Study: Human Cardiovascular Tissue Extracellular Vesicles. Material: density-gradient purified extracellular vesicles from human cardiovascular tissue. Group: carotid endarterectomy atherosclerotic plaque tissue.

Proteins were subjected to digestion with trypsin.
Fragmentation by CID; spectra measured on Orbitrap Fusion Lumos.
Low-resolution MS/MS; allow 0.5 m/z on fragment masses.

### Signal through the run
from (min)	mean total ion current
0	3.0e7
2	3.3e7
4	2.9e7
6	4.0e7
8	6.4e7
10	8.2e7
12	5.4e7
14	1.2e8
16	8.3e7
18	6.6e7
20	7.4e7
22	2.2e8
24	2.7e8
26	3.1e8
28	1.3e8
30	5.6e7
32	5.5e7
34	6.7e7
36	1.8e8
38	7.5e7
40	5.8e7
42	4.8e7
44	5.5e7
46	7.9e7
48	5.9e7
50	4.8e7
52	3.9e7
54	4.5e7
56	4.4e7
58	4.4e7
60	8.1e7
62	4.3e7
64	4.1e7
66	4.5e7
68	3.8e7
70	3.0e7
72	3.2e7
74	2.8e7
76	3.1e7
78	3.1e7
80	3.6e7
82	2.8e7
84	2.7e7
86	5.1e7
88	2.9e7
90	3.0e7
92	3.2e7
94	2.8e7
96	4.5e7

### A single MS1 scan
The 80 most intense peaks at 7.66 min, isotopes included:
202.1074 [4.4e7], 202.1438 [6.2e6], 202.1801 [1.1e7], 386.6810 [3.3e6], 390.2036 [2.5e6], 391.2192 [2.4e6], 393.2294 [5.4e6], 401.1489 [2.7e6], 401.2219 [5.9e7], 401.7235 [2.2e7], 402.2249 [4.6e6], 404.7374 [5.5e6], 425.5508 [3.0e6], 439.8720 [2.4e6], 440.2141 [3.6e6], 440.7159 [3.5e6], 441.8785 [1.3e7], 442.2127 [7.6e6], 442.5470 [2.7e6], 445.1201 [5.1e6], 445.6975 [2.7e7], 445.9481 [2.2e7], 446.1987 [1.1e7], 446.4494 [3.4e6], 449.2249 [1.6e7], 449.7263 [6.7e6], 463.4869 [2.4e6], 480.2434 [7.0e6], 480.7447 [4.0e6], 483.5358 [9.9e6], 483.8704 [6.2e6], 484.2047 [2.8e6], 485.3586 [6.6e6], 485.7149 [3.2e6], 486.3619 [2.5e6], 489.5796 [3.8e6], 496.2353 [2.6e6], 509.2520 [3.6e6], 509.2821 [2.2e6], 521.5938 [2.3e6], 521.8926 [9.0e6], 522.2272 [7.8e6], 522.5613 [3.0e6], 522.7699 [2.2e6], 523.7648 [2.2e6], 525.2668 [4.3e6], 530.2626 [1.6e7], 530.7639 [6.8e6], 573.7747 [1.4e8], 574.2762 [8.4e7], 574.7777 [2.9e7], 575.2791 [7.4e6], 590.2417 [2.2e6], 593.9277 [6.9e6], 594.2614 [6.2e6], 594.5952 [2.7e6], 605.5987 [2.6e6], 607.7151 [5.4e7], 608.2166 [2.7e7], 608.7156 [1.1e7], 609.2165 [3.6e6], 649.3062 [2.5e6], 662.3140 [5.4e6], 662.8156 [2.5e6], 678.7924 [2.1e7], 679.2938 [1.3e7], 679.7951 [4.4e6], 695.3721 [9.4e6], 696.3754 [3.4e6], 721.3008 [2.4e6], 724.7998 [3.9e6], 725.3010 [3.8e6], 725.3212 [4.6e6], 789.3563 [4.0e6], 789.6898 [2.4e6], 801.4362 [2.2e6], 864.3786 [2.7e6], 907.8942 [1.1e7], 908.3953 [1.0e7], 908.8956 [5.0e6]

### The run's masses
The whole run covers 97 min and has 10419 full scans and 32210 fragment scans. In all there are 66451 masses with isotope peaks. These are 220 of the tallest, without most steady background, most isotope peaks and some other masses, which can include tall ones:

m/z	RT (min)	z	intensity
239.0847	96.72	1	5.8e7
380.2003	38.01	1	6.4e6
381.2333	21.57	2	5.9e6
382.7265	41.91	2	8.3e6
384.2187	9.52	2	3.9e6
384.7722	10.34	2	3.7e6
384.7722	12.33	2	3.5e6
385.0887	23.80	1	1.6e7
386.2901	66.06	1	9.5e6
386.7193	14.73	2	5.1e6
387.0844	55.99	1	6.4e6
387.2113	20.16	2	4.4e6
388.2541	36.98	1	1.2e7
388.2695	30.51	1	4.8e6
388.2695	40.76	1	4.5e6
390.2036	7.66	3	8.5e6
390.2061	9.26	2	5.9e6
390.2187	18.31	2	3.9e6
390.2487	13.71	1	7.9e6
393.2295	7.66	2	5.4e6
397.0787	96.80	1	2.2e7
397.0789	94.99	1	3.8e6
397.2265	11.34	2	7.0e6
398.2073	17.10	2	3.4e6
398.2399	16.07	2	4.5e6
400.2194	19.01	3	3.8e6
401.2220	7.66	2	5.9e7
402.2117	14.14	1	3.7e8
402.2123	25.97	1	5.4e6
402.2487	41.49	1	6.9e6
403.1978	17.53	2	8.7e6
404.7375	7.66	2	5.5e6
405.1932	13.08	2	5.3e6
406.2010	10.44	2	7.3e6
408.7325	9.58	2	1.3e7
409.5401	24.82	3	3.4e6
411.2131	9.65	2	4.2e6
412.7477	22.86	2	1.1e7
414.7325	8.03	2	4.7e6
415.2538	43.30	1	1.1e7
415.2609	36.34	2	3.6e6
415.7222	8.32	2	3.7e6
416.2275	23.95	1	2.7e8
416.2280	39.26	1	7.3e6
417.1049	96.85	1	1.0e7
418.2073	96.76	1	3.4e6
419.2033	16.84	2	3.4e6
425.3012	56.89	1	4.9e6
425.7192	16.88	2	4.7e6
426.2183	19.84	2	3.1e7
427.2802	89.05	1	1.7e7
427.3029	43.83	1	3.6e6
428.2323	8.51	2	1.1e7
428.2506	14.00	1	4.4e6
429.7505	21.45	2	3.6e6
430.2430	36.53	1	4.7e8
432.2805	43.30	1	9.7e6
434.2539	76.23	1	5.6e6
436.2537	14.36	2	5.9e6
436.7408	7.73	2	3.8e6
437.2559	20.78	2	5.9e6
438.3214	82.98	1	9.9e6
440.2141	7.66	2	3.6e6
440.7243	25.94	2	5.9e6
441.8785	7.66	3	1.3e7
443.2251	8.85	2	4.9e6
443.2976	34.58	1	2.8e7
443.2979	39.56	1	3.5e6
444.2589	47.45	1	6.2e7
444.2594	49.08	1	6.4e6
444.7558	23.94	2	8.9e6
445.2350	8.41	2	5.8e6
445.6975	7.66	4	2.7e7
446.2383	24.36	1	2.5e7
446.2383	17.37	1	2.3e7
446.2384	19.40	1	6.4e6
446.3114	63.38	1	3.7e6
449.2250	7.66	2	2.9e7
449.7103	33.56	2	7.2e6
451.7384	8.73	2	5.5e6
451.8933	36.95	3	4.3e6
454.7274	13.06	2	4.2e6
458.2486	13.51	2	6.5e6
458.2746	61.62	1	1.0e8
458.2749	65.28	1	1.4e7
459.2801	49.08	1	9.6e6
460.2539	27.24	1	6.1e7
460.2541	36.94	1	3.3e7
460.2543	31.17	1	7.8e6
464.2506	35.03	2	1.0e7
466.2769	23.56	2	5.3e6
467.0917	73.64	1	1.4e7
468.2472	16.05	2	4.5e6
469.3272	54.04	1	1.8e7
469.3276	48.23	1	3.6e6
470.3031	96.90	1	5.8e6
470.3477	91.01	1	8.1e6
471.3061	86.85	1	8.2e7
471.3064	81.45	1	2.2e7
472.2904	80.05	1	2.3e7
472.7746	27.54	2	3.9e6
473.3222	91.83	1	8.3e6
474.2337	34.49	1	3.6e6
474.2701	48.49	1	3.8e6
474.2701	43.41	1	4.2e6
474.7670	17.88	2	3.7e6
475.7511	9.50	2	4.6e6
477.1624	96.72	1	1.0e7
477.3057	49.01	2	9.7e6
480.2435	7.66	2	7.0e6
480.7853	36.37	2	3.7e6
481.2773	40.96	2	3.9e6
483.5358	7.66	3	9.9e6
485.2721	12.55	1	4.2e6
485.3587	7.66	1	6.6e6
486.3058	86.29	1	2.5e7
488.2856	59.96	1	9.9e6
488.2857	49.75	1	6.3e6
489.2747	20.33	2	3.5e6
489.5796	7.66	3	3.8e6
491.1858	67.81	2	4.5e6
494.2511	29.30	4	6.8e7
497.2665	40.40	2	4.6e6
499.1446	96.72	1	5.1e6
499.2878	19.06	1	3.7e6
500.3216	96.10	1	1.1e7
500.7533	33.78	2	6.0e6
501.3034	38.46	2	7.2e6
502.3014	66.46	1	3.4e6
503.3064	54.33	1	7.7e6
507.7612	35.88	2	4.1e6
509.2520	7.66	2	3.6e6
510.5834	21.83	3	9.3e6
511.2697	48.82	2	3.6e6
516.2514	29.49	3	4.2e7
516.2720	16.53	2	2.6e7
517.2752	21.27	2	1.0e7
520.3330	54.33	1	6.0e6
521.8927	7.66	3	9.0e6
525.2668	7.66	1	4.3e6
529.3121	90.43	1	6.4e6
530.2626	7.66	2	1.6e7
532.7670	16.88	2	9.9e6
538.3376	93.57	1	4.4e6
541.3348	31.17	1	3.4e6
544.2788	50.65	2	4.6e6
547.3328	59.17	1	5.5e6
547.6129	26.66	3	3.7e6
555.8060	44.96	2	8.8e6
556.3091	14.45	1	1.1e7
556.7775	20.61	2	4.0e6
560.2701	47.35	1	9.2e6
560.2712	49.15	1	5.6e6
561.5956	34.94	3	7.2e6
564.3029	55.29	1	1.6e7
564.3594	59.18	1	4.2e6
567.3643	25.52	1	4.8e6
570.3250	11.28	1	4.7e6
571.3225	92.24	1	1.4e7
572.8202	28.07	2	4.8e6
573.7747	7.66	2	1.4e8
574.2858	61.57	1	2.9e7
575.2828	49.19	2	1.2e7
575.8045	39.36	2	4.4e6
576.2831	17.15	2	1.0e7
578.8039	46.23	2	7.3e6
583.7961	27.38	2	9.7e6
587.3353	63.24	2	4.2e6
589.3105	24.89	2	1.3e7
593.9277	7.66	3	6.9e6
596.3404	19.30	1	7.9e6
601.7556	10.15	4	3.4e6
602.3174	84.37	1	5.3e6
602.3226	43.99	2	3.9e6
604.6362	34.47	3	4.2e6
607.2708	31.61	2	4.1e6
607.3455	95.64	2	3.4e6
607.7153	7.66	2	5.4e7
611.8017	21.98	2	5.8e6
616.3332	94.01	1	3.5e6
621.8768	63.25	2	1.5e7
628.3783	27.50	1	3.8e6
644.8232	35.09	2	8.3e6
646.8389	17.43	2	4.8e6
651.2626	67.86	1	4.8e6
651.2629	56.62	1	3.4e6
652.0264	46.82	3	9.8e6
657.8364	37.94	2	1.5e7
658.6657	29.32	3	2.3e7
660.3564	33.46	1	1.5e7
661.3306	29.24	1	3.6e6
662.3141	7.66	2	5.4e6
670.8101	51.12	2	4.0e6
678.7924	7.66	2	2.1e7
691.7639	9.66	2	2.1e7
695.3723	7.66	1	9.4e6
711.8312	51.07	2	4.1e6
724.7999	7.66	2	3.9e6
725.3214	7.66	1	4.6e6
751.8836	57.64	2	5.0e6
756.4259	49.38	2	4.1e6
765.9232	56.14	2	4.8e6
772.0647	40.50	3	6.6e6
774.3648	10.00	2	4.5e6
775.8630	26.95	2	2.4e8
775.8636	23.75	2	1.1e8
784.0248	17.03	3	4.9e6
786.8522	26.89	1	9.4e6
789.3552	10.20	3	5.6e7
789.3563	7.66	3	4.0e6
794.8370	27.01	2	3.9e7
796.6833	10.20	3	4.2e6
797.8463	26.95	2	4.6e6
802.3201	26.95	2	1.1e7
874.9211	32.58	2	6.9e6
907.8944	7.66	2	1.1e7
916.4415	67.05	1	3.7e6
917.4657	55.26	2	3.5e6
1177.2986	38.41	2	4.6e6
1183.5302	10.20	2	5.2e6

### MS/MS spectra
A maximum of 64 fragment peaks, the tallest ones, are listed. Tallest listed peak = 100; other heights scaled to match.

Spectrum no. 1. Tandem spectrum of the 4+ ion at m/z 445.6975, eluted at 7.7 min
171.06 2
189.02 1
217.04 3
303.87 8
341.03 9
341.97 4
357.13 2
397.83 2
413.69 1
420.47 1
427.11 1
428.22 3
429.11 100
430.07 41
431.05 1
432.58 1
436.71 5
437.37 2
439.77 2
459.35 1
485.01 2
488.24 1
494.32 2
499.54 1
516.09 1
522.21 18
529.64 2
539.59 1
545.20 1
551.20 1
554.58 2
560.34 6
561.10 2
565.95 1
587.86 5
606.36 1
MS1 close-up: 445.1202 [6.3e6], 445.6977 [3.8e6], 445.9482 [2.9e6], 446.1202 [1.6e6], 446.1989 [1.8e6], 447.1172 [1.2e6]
Best match: TDTSHHDQDHPTFNK
Certainty: 99%
Identified fragments: {"217.04": "b2", "303.87": "y5^2", "397.83": "b7^2", "522.21": "y13^3", "587.86": "b10^2"}

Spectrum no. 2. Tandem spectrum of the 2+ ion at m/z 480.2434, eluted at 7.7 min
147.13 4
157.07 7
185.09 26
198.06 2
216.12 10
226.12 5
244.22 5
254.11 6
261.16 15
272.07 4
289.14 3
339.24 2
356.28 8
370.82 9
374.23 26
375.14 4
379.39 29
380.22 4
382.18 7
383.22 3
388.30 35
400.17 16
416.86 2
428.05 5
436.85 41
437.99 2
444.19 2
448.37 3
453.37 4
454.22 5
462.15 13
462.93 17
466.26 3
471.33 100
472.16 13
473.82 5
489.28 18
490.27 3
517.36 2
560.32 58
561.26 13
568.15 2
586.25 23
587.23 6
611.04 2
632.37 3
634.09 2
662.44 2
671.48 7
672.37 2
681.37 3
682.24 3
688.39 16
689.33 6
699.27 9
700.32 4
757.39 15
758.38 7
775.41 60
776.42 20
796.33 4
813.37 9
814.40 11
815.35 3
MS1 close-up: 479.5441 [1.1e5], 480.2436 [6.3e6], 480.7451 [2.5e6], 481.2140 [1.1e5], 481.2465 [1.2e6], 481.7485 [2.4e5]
Best match: SPSQADINK
Certainty: 99%
Identified fragments: {"147.13": "y1", "157.07": "a2", "185.09": "b2", "254.11": "b3-H2O", "261.16": "y2", "272.07": "b3", "356.28": "y3-H2O", "374.23": "y3", "375.14": "y3 isotope", "379.39": "y7-H2O^2", "382.18": "b4-H2O", "388.30": "y7^2", "400.17": "b4", "436.85": "y8^2", "454.22": "b5-NH3", "471.33": "parent-H2O^2", "489.28": "y4", "490.27": "y4 isotope", "560.32": "y5", "561.26": "y5 isotope", "568.15": "b6-H2O", "586.25": "b6", "587.23": "b6 isotope", "681.37": "b7-H2O", "688.39": "y6", "689.33": "y6 isotope", "699.27": "b7", "700.32": "b7 isotope", "757.39": "y7-H2O", "775.41": "y7", "776.42": "y7 isotope", "796.33": "b8-NH3", "813.37": "b8"}

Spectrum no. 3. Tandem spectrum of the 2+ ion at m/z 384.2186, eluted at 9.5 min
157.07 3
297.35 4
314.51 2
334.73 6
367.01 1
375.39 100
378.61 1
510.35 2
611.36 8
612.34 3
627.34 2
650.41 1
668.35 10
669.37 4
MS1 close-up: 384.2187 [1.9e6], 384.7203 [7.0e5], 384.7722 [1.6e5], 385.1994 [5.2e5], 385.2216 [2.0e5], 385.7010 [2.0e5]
Best match: VGTYTVK
Certainty: 98%
Identified fragments: {"157.07": "b2", "297.35": "y5-H2O^2", "334.73": "y6^2", "375.39": "parent-H2O^2", "611.36": "y5", "612.34": "y5 isotope", "650.41": "y6-H2O", "668.35": "y6", "669.37": "y6 isotope"}

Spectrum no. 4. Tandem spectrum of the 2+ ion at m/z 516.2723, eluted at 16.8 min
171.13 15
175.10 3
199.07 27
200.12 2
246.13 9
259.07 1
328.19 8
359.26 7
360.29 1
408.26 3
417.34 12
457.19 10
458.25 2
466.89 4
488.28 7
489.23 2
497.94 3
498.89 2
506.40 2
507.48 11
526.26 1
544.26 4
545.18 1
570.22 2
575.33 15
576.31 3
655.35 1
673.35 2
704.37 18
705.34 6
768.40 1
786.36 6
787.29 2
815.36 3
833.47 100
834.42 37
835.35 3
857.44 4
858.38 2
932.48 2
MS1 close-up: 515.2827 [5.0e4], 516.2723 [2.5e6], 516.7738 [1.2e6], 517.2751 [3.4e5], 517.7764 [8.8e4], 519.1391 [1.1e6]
Best match: VVEESELAR
Certainty: 99%
Identified fragments: {"171.13": "a2", "175.10": "y1", "199.07": "b2", "246.13": "y2", "328.19": "b3", "359.26": "y3", "360.29": "y3 isotope", "408.26": "y7-H2O^2", "417.34": "y7^2", "457.19": "b4", "458.25": "b4 isotope", "466.89": "y8^2", "488.28": "y4", "489.23": "y4 isotope", "507.48": "parent-H2O^2", "526.26": "b5-H2O", "544.26": "b5", "545.18": "b5 isotope", "575.33": "y5", "576.31": "y5 isotope", "655.35": "b6-H2O", "673.35": "b6", "704.37": "y6", "705.34": "y6 isotope", "768.40": "b7-H2O", "786.36": "b7", "787.29": "b7 isotope", "815.36": "y7-H2O", "833.47": "y7", "834.42": "y7 isotope", "857.44": "b8", "858.38": "b8 isotope", "932.48": "y8"}

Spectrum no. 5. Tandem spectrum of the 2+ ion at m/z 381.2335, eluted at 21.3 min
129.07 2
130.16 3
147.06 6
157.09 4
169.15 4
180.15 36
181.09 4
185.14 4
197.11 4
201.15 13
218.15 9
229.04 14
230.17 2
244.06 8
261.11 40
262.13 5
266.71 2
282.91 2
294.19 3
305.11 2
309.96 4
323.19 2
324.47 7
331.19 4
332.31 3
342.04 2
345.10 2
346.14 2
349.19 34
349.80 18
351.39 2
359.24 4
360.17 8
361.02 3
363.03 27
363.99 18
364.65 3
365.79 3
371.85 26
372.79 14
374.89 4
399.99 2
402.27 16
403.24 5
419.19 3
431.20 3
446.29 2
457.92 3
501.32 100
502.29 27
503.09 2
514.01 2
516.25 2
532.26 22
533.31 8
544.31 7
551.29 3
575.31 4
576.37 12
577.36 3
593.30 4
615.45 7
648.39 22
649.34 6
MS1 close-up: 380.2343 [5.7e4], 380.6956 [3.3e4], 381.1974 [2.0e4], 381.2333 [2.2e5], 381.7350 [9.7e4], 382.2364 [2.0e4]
Best match: LM(ox)VALAK
Certainty: 99%
Identified fragments: {"129.07": "y1-H2O", "147.06": "y1", "201.15": "y2-NH3", "218.15": "y2", "261.11": "b2", "331.19": "y3", "360.17": "b3", "402.27": "y4", "431.20": "b4", "501.32": "y5", "502.29": "y5 isotope", "544.31": "b5", "648.39": "y6", "649.34": "y6 isotope"}

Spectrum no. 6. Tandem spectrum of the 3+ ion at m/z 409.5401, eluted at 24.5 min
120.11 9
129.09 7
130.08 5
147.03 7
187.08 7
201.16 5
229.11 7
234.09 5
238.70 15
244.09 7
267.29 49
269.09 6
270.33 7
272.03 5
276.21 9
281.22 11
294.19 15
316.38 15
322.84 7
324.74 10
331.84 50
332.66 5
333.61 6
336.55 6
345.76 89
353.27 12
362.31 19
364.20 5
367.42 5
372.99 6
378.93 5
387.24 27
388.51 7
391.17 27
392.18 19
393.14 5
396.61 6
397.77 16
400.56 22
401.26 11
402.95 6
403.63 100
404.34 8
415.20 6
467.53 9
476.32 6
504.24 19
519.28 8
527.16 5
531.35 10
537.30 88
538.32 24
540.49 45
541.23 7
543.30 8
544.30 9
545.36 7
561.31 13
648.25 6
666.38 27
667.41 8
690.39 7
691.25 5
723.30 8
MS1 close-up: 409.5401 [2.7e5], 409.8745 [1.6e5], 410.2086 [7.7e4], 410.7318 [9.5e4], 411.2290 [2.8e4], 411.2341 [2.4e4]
Best match: FKDLGEENFK
Certainty: 99%
Identified fragments: {"120.11": "Imm-F", "129.09": "y1-H2O", "147.03": "y1", "276.21": "b2", "281.22": "b5^2", "294.19": "y2", "324.74": "y5-H2O^2", "345.76": "b6^2", "353.27": "y6-H2O^2", "362.31": "y6^2", "391.17": "b3", "401.26": "b7-H2O^2", "403.63": "parent-H2O^3", "467.53": "b8^2 or y8-H2O^2", "504.24": "b4", "519.28": "y4-H2O", "531.35": "y9-H2O^2", "537.30": "y4", "538.32": "y4 isotope", "540.49": "y9^2", "543.30": "b5-H2O", "544.30": "b5-NH3", "561.31": "b5", "666.38": "y5", "667.41": "y5 isotope", "690.39": "b6", "723.30": "y6"}

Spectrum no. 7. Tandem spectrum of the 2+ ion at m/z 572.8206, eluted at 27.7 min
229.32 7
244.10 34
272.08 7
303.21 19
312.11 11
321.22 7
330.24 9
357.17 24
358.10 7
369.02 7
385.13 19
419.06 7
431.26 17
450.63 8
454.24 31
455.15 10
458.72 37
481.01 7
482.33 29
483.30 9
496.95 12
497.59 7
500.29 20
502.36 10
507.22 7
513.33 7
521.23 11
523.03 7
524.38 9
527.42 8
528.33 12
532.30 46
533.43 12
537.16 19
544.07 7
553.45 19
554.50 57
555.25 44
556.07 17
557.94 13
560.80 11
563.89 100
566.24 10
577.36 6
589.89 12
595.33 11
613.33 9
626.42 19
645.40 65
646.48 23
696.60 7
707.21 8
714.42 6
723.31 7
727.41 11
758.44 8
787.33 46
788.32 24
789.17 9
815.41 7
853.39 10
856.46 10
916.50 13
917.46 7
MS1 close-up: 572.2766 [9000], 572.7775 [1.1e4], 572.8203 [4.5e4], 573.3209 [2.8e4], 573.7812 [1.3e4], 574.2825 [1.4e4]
Best match: EVTGIITQGAR
Certainty: 99%
Identified fragments: {"303.21": "y3", "312.11": "b3-H2O", "330.24": "b3", "431.26": "y4", "458.72": "y9^2", "482.33": "b5-H2O", "483.30": "b5-H2O isotope", "500.29": "b5", "532.30": "y5", "533.43": "y5 isotope", "563.89": "parent-H2O^2", "595.33": "b6-H2O", "613.33": "b6", "645.40": "y6", "646.48": "y6 isotope", "714.42": "b7", "758.44": "y7", "815.41": "y8", "916.50": "y9", "917.46": "y9 isotope"}

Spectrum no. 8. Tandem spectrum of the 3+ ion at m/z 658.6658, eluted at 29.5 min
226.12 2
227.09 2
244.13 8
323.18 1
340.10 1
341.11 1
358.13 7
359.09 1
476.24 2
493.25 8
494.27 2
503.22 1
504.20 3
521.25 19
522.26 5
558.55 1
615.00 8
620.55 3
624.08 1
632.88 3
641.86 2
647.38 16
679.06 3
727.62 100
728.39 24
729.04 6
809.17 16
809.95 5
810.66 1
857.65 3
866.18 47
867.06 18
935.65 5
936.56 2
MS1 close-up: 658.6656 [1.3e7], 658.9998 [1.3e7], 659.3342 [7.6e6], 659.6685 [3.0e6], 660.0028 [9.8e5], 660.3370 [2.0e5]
Best match: DQNYPGAIAIHHPNVAEK
Certainty: 90%
Identified fragments: {"244.13": "b2", "358.13": "b3", "359.09": "b3 isotope", "493.25": "a4", "504.20": "b4-NH3", "521.25": "b4", "615.00": "y11^2", "620.55": "y17^3", "647.38": "a6", "679.06": "y13^2", "727.62": "y14^2", "809.17": "y15^2", "866.18": "y16^2"}

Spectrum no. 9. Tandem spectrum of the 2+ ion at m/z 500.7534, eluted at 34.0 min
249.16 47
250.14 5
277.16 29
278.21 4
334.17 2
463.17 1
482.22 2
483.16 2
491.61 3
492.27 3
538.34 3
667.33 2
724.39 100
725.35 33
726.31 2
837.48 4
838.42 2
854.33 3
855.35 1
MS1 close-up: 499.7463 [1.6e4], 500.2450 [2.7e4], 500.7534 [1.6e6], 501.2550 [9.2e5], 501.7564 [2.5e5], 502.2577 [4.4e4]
Best match: YLGEEYVK
Certainty: 99%
Identified fragments: {"249.16": "a2", "277.16": "b2", "334.17": "b3", "463.17": "b4", "491.61": "parent-H2O^2", "538.34": "y4", "667.33": "y5", "724.39": "y6", "725.35": "y6 isotope", "837.48": "y7", "838.42": "y7 isotope", "854.33": "b7", "855.35": "b7 isotope"}

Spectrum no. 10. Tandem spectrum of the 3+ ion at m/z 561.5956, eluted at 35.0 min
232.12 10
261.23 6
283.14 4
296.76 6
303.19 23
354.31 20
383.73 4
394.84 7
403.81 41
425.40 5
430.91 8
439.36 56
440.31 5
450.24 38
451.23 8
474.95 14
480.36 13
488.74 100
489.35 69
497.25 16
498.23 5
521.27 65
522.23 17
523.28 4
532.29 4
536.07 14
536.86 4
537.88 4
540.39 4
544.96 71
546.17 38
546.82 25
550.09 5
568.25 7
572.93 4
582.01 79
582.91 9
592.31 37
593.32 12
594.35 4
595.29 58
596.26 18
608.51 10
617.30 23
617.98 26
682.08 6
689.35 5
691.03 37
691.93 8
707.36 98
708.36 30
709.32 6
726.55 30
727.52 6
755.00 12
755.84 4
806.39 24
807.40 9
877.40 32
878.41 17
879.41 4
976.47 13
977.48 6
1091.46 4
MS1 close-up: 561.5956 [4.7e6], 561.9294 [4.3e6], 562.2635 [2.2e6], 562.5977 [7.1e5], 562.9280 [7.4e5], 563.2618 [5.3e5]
Best match: DWHGVPGQVDAAM(ox)AGR
Certainty: 99%
Identified fragments: {"232.12": "y2", "261.23": "y5^2", "296.76": "y6^2", "303.19": "y3", "354.31": "y7^2", "394.84": "y8-H2O^2", "403.81": "y8^2", "439.36": "b8^2", "450.24": "y4", "451.23": "y4 isotope", "488.74": "b9^2", "521.27": "y5", "522.23": "y5 isotope", "544.96": "y11^2", "572.93": "b11-H2O^2", "582.01": "b11^2", "592.31": "y6", "593.32": "y6 isotope", "595.29": "b5", "596.26": "b5 isotope", "608.51": "b12-H2O^2", "617.30": "b12^2", "689.35": "y7-H2O", "691.03": "b13^2", "707.36": "y7", "708.36": "y7 isotope", "726.55": "b14^2", "755.00": "b15^2", "806.39": "y8", "807.40": "y8 isotope", "877.40": "b8", "878.41": "b8 isotope", "976.47": "b9", "977.48": "b9 isotope", "1091.46": "b10"}

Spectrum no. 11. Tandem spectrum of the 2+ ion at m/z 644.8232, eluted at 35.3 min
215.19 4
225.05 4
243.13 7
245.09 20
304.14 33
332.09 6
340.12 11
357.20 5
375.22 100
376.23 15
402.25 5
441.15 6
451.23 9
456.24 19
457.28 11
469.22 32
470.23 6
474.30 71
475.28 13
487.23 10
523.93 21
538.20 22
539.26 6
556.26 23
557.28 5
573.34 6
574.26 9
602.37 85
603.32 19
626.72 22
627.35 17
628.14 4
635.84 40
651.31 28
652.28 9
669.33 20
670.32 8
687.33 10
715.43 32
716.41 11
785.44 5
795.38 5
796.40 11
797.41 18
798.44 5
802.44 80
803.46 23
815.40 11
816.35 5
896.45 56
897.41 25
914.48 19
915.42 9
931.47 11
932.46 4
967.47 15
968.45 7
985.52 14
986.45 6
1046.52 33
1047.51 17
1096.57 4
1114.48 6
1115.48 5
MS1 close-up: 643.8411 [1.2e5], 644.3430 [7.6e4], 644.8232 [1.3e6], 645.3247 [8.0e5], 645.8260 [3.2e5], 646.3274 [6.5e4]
Best match: ELDESLQVAER
Certainty: 99%
Identified fragments: {"215.19": "a2", "225.05": "b2-H2O", "243.13": "b2", "304.14": "y2", "340.12": "b3-H2O", "357.20": "y3-H2O", "375.22": "y3", "376.23": "y3 isotope", "456.24": "y4-H2O", "469.22": "b4-H2O", "474.30": "y4", "475.28": "y4 isotope", "487.23": "b4", "523.93": "y9^2", "556.26": "b5-H2O", "574.26": "b5", "602.37": "y5", "603.32": "y5 isotope", "635.84": "parent-H2O^2", "669.33": "b6-H2O", "687.33": "b6", "715.43": "y6", "716.41": "y6 isotope", "785.44": "y7-NH3", "797.41": "b7-H2O", "802.44": "y7", "803.46": "y7 isotope", "815.40": "b7", "816.35": "b7 isotope", "896.45": "b8-H2O", "914.48": "b8", "915.42": "b8 isotope", "931.47": "y8", "932.46": "y8 isotope", "967.47": "b9-H2O", "985.52": "b9", "986.45": "b9 isotope", "1046.52": "y9", "1047.51": "y9 isotope", "1096.57": "b10-H2O", "1114.48": "b10", "1115.48": "b10 isotope"}

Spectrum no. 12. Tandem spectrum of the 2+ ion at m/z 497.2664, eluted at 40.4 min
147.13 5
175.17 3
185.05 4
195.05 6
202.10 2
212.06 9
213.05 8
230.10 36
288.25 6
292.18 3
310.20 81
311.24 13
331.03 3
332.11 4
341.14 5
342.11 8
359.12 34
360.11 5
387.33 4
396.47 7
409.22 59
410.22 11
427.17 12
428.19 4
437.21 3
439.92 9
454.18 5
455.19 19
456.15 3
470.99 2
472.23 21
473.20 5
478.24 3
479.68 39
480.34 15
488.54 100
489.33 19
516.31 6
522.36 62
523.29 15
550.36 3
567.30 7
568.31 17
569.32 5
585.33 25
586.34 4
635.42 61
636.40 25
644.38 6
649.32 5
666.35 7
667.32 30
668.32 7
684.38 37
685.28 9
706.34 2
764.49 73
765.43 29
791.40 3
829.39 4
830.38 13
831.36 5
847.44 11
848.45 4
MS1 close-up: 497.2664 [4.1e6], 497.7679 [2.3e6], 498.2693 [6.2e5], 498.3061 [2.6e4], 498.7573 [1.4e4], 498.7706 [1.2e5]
Best match: DNELLVYK
Certainty: 99%
Identified fragments: {"147.13": "y1", "202.10": "a2", "212.06": "b2-H2O", "230.10": "b2", "292.18": "y2-H2O", "310.20": "y2", "341.14": "b3-H2O", "342.11": "b3-NH3", "359.12": "b3", "360.11": "b3 isotope", "409.22": "y3", "410.22": "y3 isotope", "439.92": "y7^2", "454.18": "b4-H2O", "455.19": "b4-NH3", "456.15": "b4-NH3 isotope", "472.23": "b4", "473.20": "b4 isotope", "488.54": "parent-H2O^2", "522.36": "y4", "523.29": "y4 isotope", "567.30": "b5-H2O", "568.31": "b5-NH3", "569.32": "b5-NH3 isotope", "585.33": "b5", "586.34": "b5 isotope", "635.42": "y5", "636.40": "y5 isotope", "666.35": "b6-H2O", "667.32": "b6-NH3", "668.32": "b6-NH3 isotope", "684.38": "b6", "685.28": "b6 isotope", "764.49": "y6", "765.43": "y6 isotope", "829.39": "b7-H2O", "830.38": "b7-NH3", "831.36": "b7-NH3 isotope", "847.44": "b7", "848.45": "b7 isotope"}

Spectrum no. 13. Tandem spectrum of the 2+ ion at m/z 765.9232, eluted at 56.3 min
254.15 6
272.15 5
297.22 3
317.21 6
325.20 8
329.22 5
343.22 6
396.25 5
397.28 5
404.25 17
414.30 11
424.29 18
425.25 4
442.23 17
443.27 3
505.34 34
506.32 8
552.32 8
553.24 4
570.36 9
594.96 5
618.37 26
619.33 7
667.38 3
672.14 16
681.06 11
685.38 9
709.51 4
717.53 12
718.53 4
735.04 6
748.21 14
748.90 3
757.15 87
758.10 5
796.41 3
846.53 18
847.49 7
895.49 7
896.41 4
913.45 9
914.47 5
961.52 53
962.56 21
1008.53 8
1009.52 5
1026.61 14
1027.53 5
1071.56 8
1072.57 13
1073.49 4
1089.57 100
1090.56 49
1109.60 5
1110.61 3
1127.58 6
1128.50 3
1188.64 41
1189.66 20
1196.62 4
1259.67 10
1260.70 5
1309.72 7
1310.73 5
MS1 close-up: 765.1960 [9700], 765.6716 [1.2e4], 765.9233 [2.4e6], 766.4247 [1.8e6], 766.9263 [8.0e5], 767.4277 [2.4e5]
Best match: LGTAVQDEVITSLGK
Certainty: 99%
Identified fragments: {"254.15": "b3-H2O", "272.15": "b3", "317.21": "y3", "325.20": "b4-H2O", "343.22": "b4", "404.25": "y4", "414.30": "a5", "424.29": "b5-H2O", "442.23": "b5", "443.27": "b5 isotope", "505.34": "y5", "506.32": "y5 isotope", "552.32": "b6-H2O", "570.36": "b6", "594.96": "y11^2", "618.37": "y6", "619.33": "y6 isotope", "667.38": "b7-H2O", "681.06": "y13^2", "685.38": "b7", "709.51": "y14^2", "717.53": "y7", "718.53": "y7 isotope", "757.15": "parent-H2O^2", "796.41": "b8-H2O", "846.53": "y8", "847.49": "y8 isotope", "895.49": "b9-H2O", "913.45": "b9", "914.47": "b9 isotope", "961.52": "y9", "962.56": "y9 isotope", "1008.53": "b10-H2O", "1026.61": "b10", "1027.53": "b10 isotope", "1071.56": "y10-H2O", "1072.57": "y10-NH3", "1073.49": "y10-NH3 isotope", "1089.57": "y10", "1090.56": "y10 isotope", "1109.60": "b11-H2O", "1127.58": "b11", "1128.50": "b11 isotope", "1188.64": "y11", "1189.66": "y11 isotope", "1196.62": "b12-H2O", "1259.67": "y12", "1260.70": "y12 isotope", "1309.72": "b13-H2O"}

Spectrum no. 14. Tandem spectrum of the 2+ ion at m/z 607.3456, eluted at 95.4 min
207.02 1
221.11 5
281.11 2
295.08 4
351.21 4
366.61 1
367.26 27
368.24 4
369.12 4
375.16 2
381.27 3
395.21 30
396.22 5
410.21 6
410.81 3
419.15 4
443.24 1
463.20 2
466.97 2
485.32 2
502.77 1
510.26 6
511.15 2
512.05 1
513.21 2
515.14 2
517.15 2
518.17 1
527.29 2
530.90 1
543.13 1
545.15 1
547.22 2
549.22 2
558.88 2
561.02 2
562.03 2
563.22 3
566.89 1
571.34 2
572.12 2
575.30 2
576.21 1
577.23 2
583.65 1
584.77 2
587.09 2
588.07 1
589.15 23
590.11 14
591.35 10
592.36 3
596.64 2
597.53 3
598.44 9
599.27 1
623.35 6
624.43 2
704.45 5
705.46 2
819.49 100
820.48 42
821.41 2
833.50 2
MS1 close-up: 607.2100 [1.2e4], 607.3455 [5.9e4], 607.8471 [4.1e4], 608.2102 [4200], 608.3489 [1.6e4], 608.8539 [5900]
Best match: (pyro)-QGLLPVLESFK
Certainty: 99%
Identified fragments: {"367.26": "a4", "381.27": "y3", "395.21": "b4", "396.22": "b4 isotope", "410.21": "y7^2", "466.97": "y8^2", "510.26": "y4", "511.15": "y4 isotope", "598.44": "parent-H2O^2", "623.35": "y5", "624.43": "y5 isotope", "819.49": "y7", "820.48": "y7 isotope"}

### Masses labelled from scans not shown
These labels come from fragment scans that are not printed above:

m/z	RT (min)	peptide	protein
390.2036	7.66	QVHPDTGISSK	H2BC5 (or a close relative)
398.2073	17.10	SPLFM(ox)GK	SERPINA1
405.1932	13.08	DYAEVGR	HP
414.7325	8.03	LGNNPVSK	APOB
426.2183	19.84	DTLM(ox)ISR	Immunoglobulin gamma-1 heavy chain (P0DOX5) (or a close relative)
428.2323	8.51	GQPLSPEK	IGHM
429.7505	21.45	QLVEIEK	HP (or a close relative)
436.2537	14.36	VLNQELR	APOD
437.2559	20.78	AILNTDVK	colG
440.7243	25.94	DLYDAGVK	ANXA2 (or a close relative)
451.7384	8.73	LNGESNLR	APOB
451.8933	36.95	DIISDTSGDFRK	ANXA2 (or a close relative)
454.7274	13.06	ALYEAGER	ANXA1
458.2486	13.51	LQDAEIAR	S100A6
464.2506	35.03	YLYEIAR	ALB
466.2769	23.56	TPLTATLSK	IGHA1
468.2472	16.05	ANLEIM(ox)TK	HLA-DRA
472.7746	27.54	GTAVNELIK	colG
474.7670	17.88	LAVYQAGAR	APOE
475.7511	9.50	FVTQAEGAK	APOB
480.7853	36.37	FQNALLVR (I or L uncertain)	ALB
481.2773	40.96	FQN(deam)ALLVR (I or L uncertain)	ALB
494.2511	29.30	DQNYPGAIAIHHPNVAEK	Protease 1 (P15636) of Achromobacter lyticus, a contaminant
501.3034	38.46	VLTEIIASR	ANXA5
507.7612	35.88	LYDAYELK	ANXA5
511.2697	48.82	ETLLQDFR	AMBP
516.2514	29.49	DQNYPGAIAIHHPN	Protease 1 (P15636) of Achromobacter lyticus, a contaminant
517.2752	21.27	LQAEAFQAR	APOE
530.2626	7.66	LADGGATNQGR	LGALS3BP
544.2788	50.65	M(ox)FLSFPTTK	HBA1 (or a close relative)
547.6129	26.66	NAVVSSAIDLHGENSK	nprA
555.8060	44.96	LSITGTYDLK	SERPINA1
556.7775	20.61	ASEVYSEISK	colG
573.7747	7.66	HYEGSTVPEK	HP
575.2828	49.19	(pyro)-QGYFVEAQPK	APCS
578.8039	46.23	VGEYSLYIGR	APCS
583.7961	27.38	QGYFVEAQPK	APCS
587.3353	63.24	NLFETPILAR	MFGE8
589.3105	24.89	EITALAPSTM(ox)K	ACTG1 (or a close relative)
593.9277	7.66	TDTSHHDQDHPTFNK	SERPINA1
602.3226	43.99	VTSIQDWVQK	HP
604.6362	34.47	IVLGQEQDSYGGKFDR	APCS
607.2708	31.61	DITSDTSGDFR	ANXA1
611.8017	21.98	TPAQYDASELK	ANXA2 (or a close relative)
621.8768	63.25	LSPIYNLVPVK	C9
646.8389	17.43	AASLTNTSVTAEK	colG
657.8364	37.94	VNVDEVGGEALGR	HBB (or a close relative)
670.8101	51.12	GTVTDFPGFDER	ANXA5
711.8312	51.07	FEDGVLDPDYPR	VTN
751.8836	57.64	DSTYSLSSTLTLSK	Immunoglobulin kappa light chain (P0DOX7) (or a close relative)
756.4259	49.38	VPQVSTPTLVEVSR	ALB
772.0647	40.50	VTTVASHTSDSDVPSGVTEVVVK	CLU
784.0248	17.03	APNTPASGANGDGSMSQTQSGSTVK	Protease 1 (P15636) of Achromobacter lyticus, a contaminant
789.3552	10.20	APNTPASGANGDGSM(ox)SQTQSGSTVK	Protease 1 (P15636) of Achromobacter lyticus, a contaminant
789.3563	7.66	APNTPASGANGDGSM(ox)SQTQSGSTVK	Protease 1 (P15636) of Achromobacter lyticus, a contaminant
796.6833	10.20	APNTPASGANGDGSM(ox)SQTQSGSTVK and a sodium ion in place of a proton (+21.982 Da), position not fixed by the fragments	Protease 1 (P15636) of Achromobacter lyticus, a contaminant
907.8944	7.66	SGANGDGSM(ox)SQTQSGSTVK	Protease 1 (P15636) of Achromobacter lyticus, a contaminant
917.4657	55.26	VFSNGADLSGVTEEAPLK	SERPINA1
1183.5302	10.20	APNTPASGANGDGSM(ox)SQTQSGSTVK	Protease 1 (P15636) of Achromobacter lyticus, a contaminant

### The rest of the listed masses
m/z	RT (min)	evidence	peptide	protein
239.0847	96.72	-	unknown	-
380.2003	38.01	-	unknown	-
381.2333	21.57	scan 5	LM(ox)VALAK	ANXA2 (or a close relative)
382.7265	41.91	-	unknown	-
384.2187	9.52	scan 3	VGTYTVK	colH
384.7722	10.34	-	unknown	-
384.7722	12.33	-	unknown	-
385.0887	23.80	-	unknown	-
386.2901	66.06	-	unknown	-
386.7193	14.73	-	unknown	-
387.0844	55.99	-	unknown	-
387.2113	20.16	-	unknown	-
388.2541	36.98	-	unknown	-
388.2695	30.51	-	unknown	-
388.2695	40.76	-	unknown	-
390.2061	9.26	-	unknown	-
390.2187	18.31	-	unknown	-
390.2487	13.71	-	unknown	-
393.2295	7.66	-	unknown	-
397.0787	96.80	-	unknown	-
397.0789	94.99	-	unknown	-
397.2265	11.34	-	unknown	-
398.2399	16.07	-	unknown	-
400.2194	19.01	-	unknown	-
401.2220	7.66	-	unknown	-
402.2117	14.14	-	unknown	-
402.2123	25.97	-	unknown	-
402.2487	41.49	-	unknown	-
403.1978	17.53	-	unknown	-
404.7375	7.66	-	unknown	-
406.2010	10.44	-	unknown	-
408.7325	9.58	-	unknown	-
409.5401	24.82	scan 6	FKDLGEENFK	ALB
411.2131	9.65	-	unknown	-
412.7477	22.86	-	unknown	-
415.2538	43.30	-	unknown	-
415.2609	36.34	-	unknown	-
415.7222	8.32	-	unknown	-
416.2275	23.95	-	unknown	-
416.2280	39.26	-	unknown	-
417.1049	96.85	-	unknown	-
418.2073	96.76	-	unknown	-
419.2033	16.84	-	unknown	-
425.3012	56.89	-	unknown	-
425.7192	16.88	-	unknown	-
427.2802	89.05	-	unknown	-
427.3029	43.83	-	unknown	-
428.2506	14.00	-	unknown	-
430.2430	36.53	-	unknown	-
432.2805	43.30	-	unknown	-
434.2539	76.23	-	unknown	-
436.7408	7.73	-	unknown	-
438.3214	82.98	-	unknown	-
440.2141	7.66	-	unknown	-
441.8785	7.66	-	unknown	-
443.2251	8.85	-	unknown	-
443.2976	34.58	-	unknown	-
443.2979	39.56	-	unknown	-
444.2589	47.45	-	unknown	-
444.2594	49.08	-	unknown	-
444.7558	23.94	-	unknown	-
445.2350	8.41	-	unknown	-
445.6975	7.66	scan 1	TDTSHHDQDHPTFNK	SERPINA1
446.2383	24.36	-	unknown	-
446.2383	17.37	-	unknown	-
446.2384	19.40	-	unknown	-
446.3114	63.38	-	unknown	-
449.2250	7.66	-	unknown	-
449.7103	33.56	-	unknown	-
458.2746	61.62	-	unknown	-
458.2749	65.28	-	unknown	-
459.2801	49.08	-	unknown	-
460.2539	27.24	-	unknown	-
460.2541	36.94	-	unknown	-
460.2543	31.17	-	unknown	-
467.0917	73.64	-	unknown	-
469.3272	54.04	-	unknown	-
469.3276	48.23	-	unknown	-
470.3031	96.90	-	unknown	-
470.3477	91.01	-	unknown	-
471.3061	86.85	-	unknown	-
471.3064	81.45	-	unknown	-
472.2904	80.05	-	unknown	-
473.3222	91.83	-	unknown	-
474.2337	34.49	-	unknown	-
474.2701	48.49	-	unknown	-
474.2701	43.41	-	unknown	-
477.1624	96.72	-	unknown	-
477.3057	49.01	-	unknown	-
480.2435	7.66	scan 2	SPSQADINK	APOB
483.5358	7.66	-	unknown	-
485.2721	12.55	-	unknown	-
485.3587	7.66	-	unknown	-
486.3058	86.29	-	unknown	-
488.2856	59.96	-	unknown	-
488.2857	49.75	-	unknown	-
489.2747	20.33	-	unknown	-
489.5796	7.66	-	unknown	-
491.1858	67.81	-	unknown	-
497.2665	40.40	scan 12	DNELLVYK	APCS
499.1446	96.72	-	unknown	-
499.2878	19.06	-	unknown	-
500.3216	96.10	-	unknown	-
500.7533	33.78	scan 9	YLGEEYVK	TF
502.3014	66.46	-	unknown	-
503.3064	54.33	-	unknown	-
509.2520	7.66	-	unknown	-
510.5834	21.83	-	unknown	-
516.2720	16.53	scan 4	VVEESELAR	C9
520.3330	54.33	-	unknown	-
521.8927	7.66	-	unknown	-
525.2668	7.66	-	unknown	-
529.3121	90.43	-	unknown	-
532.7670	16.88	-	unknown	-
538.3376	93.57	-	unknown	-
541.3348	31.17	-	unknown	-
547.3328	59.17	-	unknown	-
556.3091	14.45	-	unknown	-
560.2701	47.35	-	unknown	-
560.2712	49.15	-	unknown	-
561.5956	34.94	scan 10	DWHGVPGQVDAAM(ox)AGR	VTN
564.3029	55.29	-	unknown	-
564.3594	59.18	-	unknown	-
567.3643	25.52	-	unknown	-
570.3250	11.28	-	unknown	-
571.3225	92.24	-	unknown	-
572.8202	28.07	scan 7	EVTGIITQGAR	MFGE8
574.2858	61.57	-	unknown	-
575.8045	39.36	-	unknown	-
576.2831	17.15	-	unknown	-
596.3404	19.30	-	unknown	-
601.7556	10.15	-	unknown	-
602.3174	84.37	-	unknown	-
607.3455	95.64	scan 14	(pyro)-QGLLPVLESFK	APOA1
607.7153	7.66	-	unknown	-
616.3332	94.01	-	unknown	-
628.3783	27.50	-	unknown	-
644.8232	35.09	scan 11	ELDESLQVAER	CLU
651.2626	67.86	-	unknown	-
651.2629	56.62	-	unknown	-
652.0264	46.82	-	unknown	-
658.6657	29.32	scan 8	DQNYPGAIAIHHPNVAEK	Protease 1 (P15636) of Achromobacter lyticus, a contaminant
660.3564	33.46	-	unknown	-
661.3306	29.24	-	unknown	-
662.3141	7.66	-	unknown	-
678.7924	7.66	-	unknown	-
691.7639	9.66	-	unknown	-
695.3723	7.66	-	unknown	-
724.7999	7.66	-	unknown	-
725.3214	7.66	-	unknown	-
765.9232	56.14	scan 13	LGTAVQDEVITSLGK	colG
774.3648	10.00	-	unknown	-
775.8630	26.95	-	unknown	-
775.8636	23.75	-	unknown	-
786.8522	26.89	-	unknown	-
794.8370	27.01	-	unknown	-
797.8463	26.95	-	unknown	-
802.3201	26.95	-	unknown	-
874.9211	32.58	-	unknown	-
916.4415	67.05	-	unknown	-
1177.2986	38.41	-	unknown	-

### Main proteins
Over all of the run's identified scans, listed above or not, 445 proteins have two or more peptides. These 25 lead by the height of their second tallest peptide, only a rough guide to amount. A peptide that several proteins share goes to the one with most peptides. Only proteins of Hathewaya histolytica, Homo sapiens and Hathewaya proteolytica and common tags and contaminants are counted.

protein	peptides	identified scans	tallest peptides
Protease 1 (P15636, Achromobacter lyticus), a common contaminant	26	133	6.8e7 5.6e7 4.2e7
Albumin (ALB, P02768)	26	80	5.4e7 3.9e7 3.9e7
Immunoglobulin gamma-1 heavy chain (P0DOX5)	15	42	3.1e7 2.2e7 3.8e6
Hemoglobin subunit beta (HBB, P68871)	9	42	1.7e7 1.5e7 2.9e6
Complement component C9 (C9, P02748)	11	28	2.6e7 1.5e7 3.6e6
Actin, cytoplasmic 2 (ACTG1, P63261) (or a close relative)	19	61	1.3e7 9.8e6 8.1e6
Apolipoprotein E (APOE, P02649)	29	69	1.0e7 9.0e6 3.7e6
Alpha-1-antitrypsin (SERPINA1, P01009)	19	79	2.7e7 8.8e6 3.5e6
Serum amyloid P-component (APCS, P02743)	8	24	1.2e7 7.3e6 4.6e6
Clusterin (CLU, P10909)	15	48	8.3e6 6.6e6 3.1e6
Annexin A2 (ANXA2, P07355)	22	69	7.1e6 5.9e6 5.9e6
Apolipoprotein B-100 (APOB, P04114)	123	233	7.0e6 5.5e6 4.7e6
Haptoglobin (HP, P00738)	17	43	1.4e8 5.3e6 3.9e6
Collagenase ColG (colG, Q9X721, Hathewaya histolytica)	40	79	5.9e6 4.8e6 4.8e6
Annexin A1 (ANXA1, P04083)	16	57	4.4e6 4.2e6 4.1e6
Lactadherin (MFGE8, Q08431)	6	19	4.8e6 4.2e6 3.1e6
Annexin A5 (ANXA5, P08758)	21	53	7.2e6 4.1e6 4.0e6
Vitronectin (VTN, P04004)	9	46	7.2e6 4.1e6 3.0e6
Hemoglobin subunit alpha (HBA1, P69905)	6	18	4.6e6 3.7e6 4.9e5
Apolipoprotein A-I (APOA1, P02647)	20	58	1.2e7 3.4e6 3.1e6
Serotransferrin (TF, P02787)	14	30	6.0e6 3.0e6 2.0e6
Immunoglobulin kappa light chain (P0DOX7)	12	59	5.0e6 2.8e6 1.1e6
Galectin-3-binding protein (LGALS3BP, Q08380)	10	15	1.6e7 2.8e6 1.8e6
Immunoglobulin heavy constant mu (IGHM, P01871)	8	33	1.1e7 2.7e6 2.4e6
Immunoglobulin heavy constant alpha 1 (IGHA1, P01876)	5	17	5.3e6 2.5e6 5.9e5